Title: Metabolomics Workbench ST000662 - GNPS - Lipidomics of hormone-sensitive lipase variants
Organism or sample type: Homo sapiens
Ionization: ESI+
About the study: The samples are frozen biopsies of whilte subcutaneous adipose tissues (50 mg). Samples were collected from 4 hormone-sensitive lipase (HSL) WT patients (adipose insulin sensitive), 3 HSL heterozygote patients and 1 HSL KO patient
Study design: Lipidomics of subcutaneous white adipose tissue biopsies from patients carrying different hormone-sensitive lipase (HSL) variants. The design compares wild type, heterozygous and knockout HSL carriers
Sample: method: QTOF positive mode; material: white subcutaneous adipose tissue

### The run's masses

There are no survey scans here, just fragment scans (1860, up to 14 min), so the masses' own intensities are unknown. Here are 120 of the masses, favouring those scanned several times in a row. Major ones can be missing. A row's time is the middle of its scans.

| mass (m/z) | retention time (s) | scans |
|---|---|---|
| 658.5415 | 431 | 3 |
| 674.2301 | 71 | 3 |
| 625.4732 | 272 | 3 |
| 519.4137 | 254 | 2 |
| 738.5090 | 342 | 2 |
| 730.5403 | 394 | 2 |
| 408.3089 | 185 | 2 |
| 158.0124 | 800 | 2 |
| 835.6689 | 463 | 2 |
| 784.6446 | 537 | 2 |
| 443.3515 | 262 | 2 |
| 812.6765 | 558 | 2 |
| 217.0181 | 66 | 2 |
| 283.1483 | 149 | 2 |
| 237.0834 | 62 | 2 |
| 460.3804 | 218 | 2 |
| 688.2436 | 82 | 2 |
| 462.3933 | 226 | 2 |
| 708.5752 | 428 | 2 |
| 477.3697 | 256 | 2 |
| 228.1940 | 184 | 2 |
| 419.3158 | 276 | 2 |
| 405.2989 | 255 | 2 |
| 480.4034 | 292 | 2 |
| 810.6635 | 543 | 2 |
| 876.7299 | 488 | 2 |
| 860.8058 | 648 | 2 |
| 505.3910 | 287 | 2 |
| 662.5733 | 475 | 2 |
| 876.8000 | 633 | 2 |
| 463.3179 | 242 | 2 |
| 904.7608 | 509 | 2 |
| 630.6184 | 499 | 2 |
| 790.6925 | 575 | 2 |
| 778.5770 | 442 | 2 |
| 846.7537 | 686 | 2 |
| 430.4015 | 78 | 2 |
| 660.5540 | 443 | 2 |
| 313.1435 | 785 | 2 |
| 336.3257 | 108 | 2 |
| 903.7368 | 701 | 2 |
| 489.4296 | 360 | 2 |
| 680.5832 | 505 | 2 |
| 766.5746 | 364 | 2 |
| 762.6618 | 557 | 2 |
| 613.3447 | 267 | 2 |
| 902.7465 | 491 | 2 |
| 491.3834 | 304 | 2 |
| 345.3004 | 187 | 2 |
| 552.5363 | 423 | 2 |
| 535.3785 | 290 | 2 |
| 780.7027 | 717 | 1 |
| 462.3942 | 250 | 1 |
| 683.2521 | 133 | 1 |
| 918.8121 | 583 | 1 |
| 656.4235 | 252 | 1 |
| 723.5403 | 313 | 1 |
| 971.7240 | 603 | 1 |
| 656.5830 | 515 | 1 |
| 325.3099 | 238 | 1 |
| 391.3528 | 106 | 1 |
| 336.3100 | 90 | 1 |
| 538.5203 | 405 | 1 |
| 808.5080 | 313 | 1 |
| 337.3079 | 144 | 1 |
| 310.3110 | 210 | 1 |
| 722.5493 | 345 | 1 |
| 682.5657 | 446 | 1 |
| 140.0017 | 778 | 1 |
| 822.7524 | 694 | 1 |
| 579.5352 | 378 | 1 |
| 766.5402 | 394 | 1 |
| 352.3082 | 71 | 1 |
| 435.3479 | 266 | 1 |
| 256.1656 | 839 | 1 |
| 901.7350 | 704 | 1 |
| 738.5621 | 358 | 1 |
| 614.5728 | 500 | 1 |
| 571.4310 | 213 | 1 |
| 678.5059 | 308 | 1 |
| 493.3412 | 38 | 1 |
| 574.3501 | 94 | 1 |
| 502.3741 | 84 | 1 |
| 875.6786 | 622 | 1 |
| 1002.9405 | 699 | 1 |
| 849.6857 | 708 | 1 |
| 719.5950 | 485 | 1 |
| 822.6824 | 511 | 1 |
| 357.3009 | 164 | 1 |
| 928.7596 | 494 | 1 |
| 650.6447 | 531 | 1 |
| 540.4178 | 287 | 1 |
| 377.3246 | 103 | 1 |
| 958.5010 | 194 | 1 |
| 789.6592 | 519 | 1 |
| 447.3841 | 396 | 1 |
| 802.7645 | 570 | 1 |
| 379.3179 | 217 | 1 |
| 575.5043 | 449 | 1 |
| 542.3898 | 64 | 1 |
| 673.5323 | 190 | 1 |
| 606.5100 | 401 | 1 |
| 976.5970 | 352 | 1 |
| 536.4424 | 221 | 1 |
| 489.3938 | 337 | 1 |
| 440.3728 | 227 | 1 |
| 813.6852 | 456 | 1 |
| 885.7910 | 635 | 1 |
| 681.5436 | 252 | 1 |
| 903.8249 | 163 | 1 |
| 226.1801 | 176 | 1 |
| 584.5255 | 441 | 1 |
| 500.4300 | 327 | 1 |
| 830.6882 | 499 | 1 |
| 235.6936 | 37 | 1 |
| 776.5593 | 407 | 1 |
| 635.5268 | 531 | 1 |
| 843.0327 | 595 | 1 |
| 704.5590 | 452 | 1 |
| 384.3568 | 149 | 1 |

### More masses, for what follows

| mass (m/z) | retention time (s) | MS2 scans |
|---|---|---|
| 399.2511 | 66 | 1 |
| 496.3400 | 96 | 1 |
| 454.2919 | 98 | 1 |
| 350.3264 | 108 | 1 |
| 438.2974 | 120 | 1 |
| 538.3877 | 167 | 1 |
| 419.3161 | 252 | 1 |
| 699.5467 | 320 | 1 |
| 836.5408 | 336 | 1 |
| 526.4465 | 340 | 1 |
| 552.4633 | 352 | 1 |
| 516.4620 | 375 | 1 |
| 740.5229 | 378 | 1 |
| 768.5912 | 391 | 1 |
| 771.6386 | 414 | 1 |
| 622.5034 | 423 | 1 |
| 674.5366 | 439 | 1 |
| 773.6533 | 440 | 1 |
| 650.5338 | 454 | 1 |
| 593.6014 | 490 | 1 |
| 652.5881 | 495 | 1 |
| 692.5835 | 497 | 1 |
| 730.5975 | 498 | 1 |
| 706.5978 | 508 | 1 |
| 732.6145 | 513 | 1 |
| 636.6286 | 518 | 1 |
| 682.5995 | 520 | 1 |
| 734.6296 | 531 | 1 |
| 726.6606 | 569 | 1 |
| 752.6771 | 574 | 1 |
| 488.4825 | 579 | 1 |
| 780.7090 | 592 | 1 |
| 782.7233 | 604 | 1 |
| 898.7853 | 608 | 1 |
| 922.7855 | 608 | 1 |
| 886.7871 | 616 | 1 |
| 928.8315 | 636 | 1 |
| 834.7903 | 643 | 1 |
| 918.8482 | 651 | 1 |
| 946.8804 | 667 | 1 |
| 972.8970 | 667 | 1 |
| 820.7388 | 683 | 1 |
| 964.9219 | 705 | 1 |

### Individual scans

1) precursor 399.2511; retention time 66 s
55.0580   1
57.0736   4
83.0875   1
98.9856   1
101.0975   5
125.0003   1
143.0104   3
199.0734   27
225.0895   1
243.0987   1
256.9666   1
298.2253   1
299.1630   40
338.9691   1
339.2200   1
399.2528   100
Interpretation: Fragment formulas: 299.1630 C12H28O6P+, 243.0987 C8H20O6P+, 199.0734 C6H16O5P+, 143.0104 C2H8O5P+. [M+H]+ of Tri(butoxyethyl)phosphate (C18H39O7P); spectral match. CCCCOCCOP(=O)(OCCOCCCC)OCCOCCCC Regioisomers cannot be ruled out by MS2.

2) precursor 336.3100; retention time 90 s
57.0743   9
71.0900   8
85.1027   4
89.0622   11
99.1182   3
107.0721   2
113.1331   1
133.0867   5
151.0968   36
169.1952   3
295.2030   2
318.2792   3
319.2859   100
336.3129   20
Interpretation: Mass differences fit NH3 to 319.2859. Fragment formulas: 319.2859 C18H39O4+, 151.0968 C6H15O4+. [M+NH4]+ of C18H38O4; a weak lead is Triethylene Glycol Monododecyl Ether, CCCCCCCCCCCCOCCOCCOCCO or something close to it. Estimated probability 0.66. Likely class: Organooxygen compounds.

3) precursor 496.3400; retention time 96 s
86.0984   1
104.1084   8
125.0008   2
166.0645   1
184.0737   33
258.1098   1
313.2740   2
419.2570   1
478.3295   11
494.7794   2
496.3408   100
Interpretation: Fragment formulas: 478.3295 C24H49NO6P+, 184.0737 C5H15NO4P+. [M+H]+ of LPC 16:0, C24H50NO7P (rule-based lipid annotation). The spectrum gives chain length, not branching or attachment site.

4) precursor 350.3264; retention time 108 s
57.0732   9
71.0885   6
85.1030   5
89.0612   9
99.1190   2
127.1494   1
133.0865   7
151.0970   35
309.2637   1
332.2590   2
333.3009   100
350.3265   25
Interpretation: Mass differences fit NH3 to 333.3009. Assigned product ions: 333.3009 C19H41O4+, 151.0970 C6H15O4+. [M+NH4]+ of C19H40O4; a weak lead is 2-[2-(2-tridecoxyethoxy)ethoxy]ethanol, CCCCCCCCCCCCCOCCOCCOCCO or something close to it. Estimated probability 0.51.
Chance of each structure for C19H40O4 [M+NH4]+: 2-[2-(2-tridecoxyethoxy)ethoxy]ethanol, CCCCCCCCCCCCCOCCOCCOCCO (0.35); 2-[2-[2-(11-methyldodecoxy)ethoxy]ethoxy]ethanol, CC(C)CCCCCCCCCCOCCOCCOCCO (0.05); not listed (0.60)

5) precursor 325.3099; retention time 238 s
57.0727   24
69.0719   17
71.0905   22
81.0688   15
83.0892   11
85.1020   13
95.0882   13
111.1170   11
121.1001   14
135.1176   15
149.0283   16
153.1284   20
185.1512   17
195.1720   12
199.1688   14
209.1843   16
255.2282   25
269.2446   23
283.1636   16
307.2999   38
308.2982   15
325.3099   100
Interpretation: Mass differences fit H2O to 307.2999. Likely the lipid FA 21:1 (C21H40O2, [M+H]+).

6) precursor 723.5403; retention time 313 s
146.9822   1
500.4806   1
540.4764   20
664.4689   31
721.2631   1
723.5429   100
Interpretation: Mass differences fit C3H9N to 664.4689. Tentatively the lipid SM 34:2;O2 (C39H77N2O6P, [M+Na]+). Estimated probability 0.55.

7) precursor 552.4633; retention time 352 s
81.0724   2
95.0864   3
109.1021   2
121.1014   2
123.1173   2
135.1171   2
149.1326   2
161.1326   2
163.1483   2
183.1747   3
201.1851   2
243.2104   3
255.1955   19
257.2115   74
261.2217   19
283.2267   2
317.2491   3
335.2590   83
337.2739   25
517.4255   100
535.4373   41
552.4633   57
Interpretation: Fragment formulas: 535.4373 C33H59O5+, 517.4255 C33H57O4+, 335.2590 C21H35O3+, 257.2115 C15H29O3+. Fragments are those of a diacylglycerol. Mass fits DG 12:0_18:3, C33H58O5, as [M+NH4]+.

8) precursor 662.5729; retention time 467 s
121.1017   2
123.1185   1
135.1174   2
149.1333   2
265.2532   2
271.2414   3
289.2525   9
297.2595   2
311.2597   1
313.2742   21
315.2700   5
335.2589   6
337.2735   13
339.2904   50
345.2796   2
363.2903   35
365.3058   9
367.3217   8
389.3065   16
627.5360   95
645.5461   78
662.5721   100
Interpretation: Fragments: 645.5461 C41H73O5+, 627.5360 C41H71O4+, 389.3065 C25H41O3+, 363.2903 C23H39O3+, 339.2904 C21H39O3+, 313.2742 C19H37O3+. Fragments are those of a diacylglycerol. Mass fits DG 38:4, C41H72O5, as [M+NH4]+.

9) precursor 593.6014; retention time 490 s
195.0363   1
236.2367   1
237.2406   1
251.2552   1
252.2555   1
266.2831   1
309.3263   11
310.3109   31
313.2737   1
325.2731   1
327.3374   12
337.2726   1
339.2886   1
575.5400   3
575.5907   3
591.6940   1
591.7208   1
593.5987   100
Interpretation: [M+H]+ of C38H76N2O2; a weak lead is CCCCCCCCCCCCCCCCCC(=O)NCCNC(=O)CCCCCCCCCCCCCCCCC or something close to it. Estimated probability 0.59. Likely class: Fatty Acyls.

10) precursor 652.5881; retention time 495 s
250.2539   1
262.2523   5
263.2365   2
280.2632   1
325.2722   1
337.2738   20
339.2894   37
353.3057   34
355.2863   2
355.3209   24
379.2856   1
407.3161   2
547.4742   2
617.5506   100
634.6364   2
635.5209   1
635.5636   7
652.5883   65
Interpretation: Fragments are those of a diacylglycerol. Mass fits DG 37:2, C40H74O5, as [M+NH4]+.

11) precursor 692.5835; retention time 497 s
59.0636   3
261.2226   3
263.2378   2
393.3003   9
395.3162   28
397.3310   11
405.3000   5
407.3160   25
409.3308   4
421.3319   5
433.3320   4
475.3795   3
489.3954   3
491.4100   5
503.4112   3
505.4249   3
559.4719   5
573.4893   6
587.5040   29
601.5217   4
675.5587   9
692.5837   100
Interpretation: Fragment formulas: 587.5040 C38H67O4+, 407.3160 C25H43O4+, 397.3310 C24H45O4+, 395.3162 C24H43O4+. triacylglycerol; TG 39:3; C42H74O6; [M+NH4]+. Sum composition; the individual chains are not resolved.

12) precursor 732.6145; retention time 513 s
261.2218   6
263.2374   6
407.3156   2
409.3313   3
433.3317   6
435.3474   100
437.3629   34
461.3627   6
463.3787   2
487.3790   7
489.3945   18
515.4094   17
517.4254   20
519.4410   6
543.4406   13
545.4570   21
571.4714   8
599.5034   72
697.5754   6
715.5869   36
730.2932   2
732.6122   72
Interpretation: Peaks explained: 715.5869 C45H79O6+, 599.5034 C39H67O4+, 545.4570 C35H61O4+, 517.4254 C33H57O4+, 437.3629 C27H49O4+, 435.3474 C27H47O4+. triacylglycerol; TG 42:4; C45H78O6; [M+NH4]+.

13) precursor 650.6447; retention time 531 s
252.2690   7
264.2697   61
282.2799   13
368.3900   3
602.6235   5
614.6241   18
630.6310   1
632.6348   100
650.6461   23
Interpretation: Level 3: Cer 18:1;O2/24:0 | C42H83NO3 | [M+H]+. Double-bond positions are not determined.

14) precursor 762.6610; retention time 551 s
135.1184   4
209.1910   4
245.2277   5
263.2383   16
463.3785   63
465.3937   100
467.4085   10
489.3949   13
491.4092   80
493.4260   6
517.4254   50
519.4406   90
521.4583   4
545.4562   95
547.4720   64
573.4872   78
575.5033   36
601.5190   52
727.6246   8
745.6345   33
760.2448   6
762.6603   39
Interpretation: Peaks explained: 545.4562 C35H61O4+, 519.4406 C33H59O4+, 465.3937 C29H53O4+. Lipid: TG 44:3 (C47H84O6, [M+NH4]+). Only the total of carbons and double bonds is known.

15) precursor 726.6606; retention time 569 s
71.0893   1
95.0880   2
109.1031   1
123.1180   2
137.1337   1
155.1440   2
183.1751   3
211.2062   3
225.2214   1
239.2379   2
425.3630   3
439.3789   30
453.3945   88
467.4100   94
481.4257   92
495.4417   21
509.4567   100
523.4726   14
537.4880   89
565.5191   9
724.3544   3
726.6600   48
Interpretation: Assigned product ions: 509.4567 C32H61O4+, 481.4257 C30H57O4+, 467.4100 C29H55O4+. Level 3: TG 41:0 | C44H84O6 | [M+NH4]+.

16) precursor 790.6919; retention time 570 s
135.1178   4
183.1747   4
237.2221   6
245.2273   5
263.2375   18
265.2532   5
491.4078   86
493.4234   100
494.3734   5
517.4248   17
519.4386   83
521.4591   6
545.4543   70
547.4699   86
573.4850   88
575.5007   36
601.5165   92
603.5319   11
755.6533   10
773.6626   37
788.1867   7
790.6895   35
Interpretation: Assigned ions: 755.6533 C49H87O5+, 517.4248 C33H57O4+, 263.2375 C18H31O+, 237.2221 C16H29O+. Level 3: TG 46:3 | C49H88O6 | [M+NH4]+.

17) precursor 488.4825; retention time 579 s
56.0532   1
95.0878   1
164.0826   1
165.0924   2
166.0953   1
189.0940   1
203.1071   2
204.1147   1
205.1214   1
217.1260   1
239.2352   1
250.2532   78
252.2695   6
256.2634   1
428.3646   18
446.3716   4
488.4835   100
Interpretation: Peaks explained: 252.2695 C17H34N+, 250.2532 C17H32N+. Likely the lipid Cer 33:1;O2 (C33H65NO3, [M+H-2H2O]+). Estimated probability 0.85.

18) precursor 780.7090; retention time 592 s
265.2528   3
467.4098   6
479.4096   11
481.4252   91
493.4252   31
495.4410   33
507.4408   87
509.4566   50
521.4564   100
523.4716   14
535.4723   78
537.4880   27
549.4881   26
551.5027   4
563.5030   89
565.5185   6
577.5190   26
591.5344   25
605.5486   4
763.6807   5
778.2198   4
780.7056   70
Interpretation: Assigned product ions: 563.5030 C36H67O4+, 521.4564 C33H61O4+, 481.4252 C30H57O4+. Lipid: TG 45:1 (C48H90O6, [M+NH4]+).

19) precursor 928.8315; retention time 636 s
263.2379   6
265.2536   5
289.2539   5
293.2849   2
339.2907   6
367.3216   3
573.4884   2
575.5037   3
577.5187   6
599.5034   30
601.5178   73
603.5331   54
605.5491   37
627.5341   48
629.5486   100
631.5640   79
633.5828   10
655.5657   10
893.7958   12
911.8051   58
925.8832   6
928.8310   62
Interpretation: Fragment formulas: 631.5640 C41H75O4+, 629.5486 C41H73O4+, 601.5178 C39H69O4+. Lipid: TG 56:4 (C59H106O6, [M+NH4]+). Sum composition; the individual chains are not resolved.

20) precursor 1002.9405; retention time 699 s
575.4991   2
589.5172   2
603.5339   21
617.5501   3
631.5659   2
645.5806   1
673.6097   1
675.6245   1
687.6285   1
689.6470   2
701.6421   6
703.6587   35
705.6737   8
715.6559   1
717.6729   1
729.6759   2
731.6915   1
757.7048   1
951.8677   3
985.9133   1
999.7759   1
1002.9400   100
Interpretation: Assigned product ions: 705.6737 C46H89O4+, 703.6587 C46H87O4+, 603.5339 C39H71O4+. Lipid: TG 61:2 (C64H120O6, [M+NH4]+).

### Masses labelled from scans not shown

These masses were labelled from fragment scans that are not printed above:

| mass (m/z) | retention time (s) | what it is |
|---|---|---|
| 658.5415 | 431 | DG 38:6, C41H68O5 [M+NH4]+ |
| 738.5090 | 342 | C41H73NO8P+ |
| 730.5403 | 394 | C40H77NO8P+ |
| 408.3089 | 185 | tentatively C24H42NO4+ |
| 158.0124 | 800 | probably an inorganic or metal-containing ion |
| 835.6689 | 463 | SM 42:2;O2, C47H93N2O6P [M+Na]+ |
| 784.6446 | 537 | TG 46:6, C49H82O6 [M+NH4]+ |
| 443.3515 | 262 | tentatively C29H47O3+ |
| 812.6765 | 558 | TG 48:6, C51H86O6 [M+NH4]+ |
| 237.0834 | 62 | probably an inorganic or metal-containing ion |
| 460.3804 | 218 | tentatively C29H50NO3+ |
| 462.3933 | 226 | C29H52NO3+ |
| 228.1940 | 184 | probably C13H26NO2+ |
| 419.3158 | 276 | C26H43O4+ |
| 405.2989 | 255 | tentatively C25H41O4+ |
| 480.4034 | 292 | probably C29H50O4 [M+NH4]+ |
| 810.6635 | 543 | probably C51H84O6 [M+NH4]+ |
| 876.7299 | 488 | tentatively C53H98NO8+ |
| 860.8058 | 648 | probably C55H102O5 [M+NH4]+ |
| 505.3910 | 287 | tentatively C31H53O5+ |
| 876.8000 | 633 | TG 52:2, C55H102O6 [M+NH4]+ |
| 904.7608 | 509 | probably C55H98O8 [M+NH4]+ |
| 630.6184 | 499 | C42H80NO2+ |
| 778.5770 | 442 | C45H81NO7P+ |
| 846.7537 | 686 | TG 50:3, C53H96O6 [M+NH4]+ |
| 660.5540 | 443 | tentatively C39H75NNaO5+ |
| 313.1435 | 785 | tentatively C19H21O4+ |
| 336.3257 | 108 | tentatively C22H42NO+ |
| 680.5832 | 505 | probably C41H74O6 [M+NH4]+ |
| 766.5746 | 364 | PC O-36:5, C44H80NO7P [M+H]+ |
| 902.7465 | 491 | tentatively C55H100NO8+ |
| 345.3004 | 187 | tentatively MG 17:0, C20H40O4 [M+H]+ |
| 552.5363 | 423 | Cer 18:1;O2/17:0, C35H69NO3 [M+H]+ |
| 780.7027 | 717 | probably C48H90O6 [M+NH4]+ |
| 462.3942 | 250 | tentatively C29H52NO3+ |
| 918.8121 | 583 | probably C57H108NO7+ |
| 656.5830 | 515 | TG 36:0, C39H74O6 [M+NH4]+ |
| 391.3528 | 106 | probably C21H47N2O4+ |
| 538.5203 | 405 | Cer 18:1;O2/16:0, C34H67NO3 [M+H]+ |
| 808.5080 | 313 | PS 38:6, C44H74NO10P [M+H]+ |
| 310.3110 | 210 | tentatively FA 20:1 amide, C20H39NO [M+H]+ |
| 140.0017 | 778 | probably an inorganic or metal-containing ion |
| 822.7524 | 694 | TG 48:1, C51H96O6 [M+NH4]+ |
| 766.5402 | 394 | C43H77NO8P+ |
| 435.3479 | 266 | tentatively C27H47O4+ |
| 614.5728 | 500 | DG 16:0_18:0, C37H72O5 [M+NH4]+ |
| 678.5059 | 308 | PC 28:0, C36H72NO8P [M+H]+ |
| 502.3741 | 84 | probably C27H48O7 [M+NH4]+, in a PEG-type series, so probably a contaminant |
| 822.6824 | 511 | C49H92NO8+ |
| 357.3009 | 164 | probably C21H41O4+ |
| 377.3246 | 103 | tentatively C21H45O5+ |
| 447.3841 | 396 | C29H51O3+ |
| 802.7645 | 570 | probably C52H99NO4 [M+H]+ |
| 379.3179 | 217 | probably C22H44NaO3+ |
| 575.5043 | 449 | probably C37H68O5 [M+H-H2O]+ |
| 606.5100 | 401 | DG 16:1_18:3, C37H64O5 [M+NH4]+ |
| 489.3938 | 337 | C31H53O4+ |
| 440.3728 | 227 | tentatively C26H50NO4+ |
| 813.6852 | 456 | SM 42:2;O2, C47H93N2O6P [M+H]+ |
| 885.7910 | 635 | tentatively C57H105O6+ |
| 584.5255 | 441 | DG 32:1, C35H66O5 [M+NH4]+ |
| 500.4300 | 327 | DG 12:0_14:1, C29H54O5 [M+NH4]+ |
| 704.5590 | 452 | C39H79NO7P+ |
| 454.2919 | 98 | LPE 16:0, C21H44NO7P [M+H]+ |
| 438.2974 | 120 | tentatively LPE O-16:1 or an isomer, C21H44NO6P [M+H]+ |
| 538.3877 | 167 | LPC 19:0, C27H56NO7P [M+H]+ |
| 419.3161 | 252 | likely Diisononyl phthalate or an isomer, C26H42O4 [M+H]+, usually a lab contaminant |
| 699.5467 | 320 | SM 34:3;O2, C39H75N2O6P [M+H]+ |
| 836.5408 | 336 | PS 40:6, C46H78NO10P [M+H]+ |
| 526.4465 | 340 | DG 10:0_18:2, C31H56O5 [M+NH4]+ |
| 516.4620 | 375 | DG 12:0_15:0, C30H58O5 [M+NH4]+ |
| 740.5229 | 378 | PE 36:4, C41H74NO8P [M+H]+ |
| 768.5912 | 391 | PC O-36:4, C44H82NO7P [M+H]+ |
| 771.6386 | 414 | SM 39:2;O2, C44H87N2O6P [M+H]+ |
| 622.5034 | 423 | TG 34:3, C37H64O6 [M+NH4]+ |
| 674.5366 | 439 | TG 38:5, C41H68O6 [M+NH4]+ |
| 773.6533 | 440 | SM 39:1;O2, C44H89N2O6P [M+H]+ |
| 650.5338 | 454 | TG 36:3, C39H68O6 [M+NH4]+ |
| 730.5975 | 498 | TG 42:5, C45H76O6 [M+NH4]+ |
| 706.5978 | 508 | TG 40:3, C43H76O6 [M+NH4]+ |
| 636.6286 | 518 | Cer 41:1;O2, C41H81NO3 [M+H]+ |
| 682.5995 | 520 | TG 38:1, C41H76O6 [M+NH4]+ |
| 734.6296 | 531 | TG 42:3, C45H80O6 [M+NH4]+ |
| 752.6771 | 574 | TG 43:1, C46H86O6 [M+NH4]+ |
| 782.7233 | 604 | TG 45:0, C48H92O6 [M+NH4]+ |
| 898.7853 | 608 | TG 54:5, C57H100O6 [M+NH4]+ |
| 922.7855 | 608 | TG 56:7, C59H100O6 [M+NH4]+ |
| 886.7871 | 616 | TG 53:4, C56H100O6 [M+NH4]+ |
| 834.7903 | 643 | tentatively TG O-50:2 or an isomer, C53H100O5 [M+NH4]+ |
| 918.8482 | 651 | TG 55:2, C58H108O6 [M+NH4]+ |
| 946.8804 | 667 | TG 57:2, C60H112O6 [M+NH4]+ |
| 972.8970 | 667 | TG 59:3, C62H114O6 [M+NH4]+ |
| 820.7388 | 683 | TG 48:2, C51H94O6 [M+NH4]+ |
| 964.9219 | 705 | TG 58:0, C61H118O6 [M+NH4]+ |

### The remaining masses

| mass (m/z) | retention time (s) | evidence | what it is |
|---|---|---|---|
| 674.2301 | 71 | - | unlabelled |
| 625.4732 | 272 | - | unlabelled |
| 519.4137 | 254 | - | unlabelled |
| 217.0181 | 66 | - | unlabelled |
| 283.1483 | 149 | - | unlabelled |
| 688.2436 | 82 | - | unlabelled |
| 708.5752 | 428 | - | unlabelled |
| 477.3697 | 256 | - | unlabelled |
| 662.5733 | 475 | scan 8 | DG 38:4, C41H72O5 [M+NH4]+ |
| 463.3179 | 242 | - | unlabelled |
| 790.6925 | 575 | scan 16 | TG 46:3, C49H88O6 [M+NH4]+ |
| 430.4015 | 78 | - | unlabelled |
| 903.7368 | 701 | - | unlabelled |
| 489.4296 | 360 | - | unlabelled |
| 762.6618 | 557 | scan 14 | TG 44:3, C47H84O6 [M+NH4]+ |
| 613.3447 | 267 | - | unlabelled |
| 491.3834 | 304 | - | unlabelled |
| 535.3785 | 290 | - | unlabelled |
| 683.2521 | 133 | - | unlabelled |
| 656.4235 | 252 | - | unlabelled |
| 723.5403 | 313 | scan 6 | tentatively SM 34:2;O2, C39H77N2O6P [M+Na]+ |
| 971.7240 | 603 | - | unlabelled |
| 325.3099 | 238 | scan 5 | likely FA 21:1, C21H40O2 [M+H]+ |
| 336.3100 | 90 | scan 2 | tentatively Triethylene Glycol Monododecyl Ether or an isomer, C18H38O4 [M+NH4]+, usually a lab contaminant |
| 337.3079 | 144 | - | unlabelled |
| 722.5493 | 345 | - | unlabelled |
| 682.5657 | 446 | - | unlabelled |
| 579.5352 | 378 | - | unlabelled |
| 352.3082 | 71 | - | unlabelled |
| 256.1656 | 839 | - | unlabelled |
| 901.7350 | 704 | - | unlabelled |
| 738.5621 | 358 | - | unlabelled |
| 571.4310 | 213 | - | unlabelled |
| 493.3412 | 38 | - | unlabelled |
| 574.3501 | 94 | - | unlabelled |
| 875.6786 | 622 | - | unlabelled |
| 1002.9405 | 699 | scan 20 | TG 61:2, C64H120O6 [M+NH4]+ |
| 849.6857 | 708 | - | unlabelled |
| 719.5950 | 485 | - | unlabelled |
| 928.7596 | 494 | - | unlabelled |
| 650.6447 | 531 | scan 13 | Cer 18:1;O2/24:0, C42H83NO3 [M+H]+ |
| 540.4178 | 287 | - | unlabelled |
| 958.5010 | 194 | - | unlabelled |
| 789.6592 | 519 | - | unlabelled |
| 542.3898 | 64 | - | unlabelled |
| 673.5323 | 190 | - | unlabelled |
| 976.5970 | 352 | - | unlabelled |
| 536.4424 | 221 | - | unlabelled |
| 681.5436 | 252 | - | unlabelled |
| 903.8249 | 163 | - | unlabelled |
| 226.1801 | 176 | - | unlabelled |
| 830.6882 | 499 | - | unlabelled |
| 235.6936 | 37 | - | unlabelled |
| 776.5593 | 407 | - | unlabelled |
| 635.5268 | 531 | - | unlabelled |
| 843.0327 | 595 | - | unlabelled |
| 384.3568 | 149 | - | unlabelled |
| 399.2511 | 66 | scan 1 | putatively Tri(butoxyethyl)phosphate, C18H39O7P [M+H]+, usually a lab contaminant |
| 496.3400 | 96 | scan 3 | LPC 16:0, C24H50NO7P [M+H]+ |
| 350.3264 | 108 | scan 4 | tentatively 2-[2-(2-tridecoxyethoxy)ethoxy]ethanol or an isomer, C19H40O4 [M+NH4]+, usually a lab contaminant |
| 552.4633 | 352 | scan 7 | DG 12:0_18:3, C33H58O5 [M+NH4]+ |
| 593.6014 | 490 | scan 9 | tentatively CCCCCCCCCCCCCCCCCC(=O)NCCNC(=O)CCCCCCCCCCCCCCCCC or an isomer, C38H76N2O2 [M+H]+, usually a lab contaminant |
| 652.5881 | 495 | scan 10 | DG 37:2, C40H74O5 [M+NH4]+ |
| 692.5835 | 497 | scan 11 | TG 39:3, C42H74O6 [M+NH4]+ |
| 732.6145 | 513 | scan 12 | TG 42:4, C45H78O6 [M+NH4]+ |
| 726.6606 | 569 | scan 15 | TG 41:0, C44H84O6 [M+NH4]+ |
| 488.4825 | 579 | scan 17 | likely Cer 33:1;O2, C33H65NO3 [M+H-2H2O]+ |
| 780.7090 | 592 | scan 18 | TG 45:1, C48H90O6 [M+NH4]+ |
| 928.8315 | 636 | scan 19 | TG 56:4, C59H106O6 [M+NH4]+ |

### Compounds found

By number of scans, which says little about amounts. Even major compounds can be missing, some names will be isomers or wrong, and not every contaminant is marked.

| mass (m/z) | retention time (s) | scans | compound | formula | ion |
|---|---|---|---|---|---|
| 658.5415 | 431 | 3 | DG 38:6 | C41H68O5 | [M+NH4]+ |
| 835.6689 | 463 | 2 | SM 42:2;O2 | C47H93N2O6P | [M+Na]+ |
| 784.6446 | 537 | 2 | TG 46:6 | C49H82O6 | [M+NH4]+ |
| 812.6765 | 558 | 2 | TG 48:6 | C51H86O6 | [M+NH4]+ |
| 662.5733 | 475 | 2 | DG 38:4 | C41H72O5 | [M+NH4]+ |
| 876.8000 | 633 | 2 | TG 52:2 | C55H102O6 | [M+NH4]+ |
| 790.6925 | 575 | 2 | TG 46:3 | C49H88O6 | [M+NH4]+ |
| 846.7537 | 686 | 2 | TG 50:3 | C53H96O6 | [M+NH4]+ |
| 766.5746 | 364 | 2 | PC O-36:5 | C44H80NO7P | [M+H]+ |
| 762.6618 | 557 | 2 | TG 44:3 | C47H84O6 | [M+NH4]+ |
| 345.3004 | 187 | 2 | tentatively MG 17:0 | C20H40O4 | [M+H]+ |
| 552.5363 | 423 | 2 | Cer 18:1;O2/17:0 | C35H69NO3 | [M+H]+ |
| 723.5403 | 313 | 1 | tentatively SM 34:2;O2 | C39H77N2O6P | [M+Na]+ |
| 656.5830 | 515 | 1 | TG 36:0 | C39H74O6 | [M+NH4]+ |
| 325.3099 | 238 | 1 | likely FA 21:1 | C21H40O2 | [M+H]+ |
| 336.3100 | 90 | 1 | tentatively Triethylene Glycol Monododecyl Ether or an isomer, usually a lab contaminant | C18H38O4 | [M+NH4]+ |
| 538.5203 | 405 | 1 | Cer 18:1;O2/16:0 | C34H67NO3 | [M+H]+ |
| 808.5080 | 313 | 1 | PS 38:6 | C44H74NO10P | [M+H]+ |
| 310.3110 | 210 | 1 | tentatively FA 20:1 amide | C20H39NO | [M+H]+ |
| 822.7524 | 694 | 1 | TG 48:1 | C51H96O6 | [M+NH4]+ |
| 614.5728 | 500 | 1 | DG 16:0_18:0 | C37H72O5 | [M+NH4]+ |
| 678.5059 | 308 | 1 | PC 28:0 | C36H72NO8P | [M+H]+ |
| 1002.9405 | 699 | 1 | TG 61:2 | C64H120O6 | [M+NH4]+ |
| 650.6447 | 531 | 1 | Cer 18:1;O2/24:0 | C42H83NO3 | [M+H]+ |
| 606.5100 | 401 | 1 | DG 16:1_18:3 | C37H64O5 | [M+NH4]+ |
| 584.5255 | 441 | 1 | DG 32:1 | C35H66O5 | [M+NH4]+ |
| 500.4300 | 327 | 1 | DG 12:0_14:1 | C29H54O5 | [M+NH4]+ |
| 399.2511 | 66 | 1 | putatively Tri(butoxyethyl)phosphate, usually a lab contaminant | C18H39O7P | [M+H]+ |
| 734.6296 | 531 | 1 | TG 42:3 | C45H80O6 | [M+NH4]+ |
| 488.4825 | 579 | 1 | likely Cer 33:1;O2 | C33H65NO3 | [M+H-2H2O]+ |
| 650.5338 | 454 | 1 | TG 36:3 | C39H68O6 | [M+NH4]+ |
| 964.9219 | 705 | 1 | TG 58:0 | C61H118O6 | [M+NH4]+ |
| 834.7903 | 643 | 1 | tentatively TG O-50:2 or an isomer | C53H100O5 | [M+NH4]+ |
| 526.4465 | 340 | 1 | DG 10:0_18:2 | C31H56O5 | [M+NH4]+ |
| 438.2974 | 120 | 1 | tentatively LPE O-16:1 or an isomer | C21H44NO6P | [M+H]+ |
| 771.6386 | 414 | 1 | SM 39:2;O2 | C44H87N2O6P | [M+H]+ |
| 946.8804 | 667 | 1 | TG 57:2 | C60H112O6 | [M+NH4]+ |
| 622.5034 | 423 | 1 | TG 34:3 | C37H64O6 | [M+NH4]+ |
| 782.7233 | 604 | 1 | TG 45:0 | C48H92O6 | [M+NH4]+ |
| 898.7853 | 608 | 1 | TG 54:5 | C57H100O6 | [M+NH4]+ |
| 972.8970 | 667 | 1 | TG 59:3 | C62H114O6 | [M+NH4]+ |
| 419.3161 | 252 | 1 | likely Diisononyl phthalate or an isomer, usually a lab contaminant | C26H42O4 | [M+H]+ |
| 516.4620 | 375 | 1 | DG 12:0_15:0 | C30H58O5 | [M+NH4]+ |
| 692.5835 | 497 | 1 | TG 39:3 | C42H74O6 | [M+NH4]+ |
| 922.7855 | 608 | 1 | TG 56:7 | C59H100O6 | [M+NH4]+ |
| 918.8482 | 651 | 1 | TG 55:2 | C58H108O6 | [M+NH4]+ |
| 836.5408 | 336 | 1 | PS 40:6 | C46H78NO10P | [M+H]+ |
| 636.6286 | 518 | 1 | Cer 41:1;O2 | C41H81NO3 | [M+H]+ |
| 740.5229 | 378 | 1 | PE 36:4 | C41H74NO8P | [M+H]+ |
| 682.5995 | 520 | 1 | TG 38:1 | C41H76O6 | [M+NH4]+ |
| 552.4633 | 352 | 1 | DG 12:0_18:3 | C33H58O5 | [M+NH4]+ |
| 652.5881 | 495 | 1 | DG 37:2 | C40H74O5 | [M+NH4]+ |
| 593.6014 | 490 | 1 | tentatively CCCCCCCCCCCCCCCCCC(=O)NCCNC(=O)CCCCCCCCCCCCCCCCC or an isomer, usually a lab contaminant | C38H76N2O2 | [M+H]+ |
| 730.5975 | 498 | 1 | TG 42:5 | C45H76O6 | [M+NH4]+ |
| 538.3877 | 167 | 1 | LPC 19:0 | C27H56NO7P | [M+H]+ |
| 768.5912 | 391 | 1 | PC O-36:4 | C44H82NO7P | [M+H]+ |
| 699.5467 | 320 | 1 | SM 34:3;O2 | C39H75N2O6P | [M+H]+ |
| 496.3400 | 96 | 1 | LPC 16:0 | C24H50NO7P | [M+H]+ |
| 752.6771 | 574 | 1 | TG 43:1 | C46H86O6 | [M+NH4]+ |
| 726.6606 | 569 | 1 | TG 41:0 | C44H84O6 | [M+NH4]+ |
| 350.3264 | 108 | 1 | tentatively 2-[2-(2-tridecoxyethoxy)ethoxy]ethanol or an isomer, usually a lab contaminant | C19H40O4 | [M+NH4]+ |
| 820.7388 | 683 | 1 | TG 48:2 | C51H94O6 | [M+NH4]+ |
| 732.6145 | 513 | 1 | TG 42:4 | C45H78O6 | [M+NH4]+ |
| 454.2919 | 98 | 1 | LPE 16:0 | C21H44NO7P | [M+H]+ |
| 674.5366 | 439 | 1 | TG 38:5 | C41H68O6 | [M+NH4]+ |
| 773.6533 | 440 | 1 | SM 39:1;O2 | C44H89N2O6P | [M+H]+ |
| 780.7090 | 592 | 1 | TG 45:1 | C48H90O6 | [M+NH4]+ |
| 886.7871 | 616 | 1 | TG 53:4 | C56H100O6 | [M+NH4]+ |
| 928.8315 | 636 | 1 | TG 56:4 | C59H106O6 | [M+NH4]+ |
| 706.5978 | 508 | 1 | TG 40:3 | C43H76O6 | [M+NH4]+ |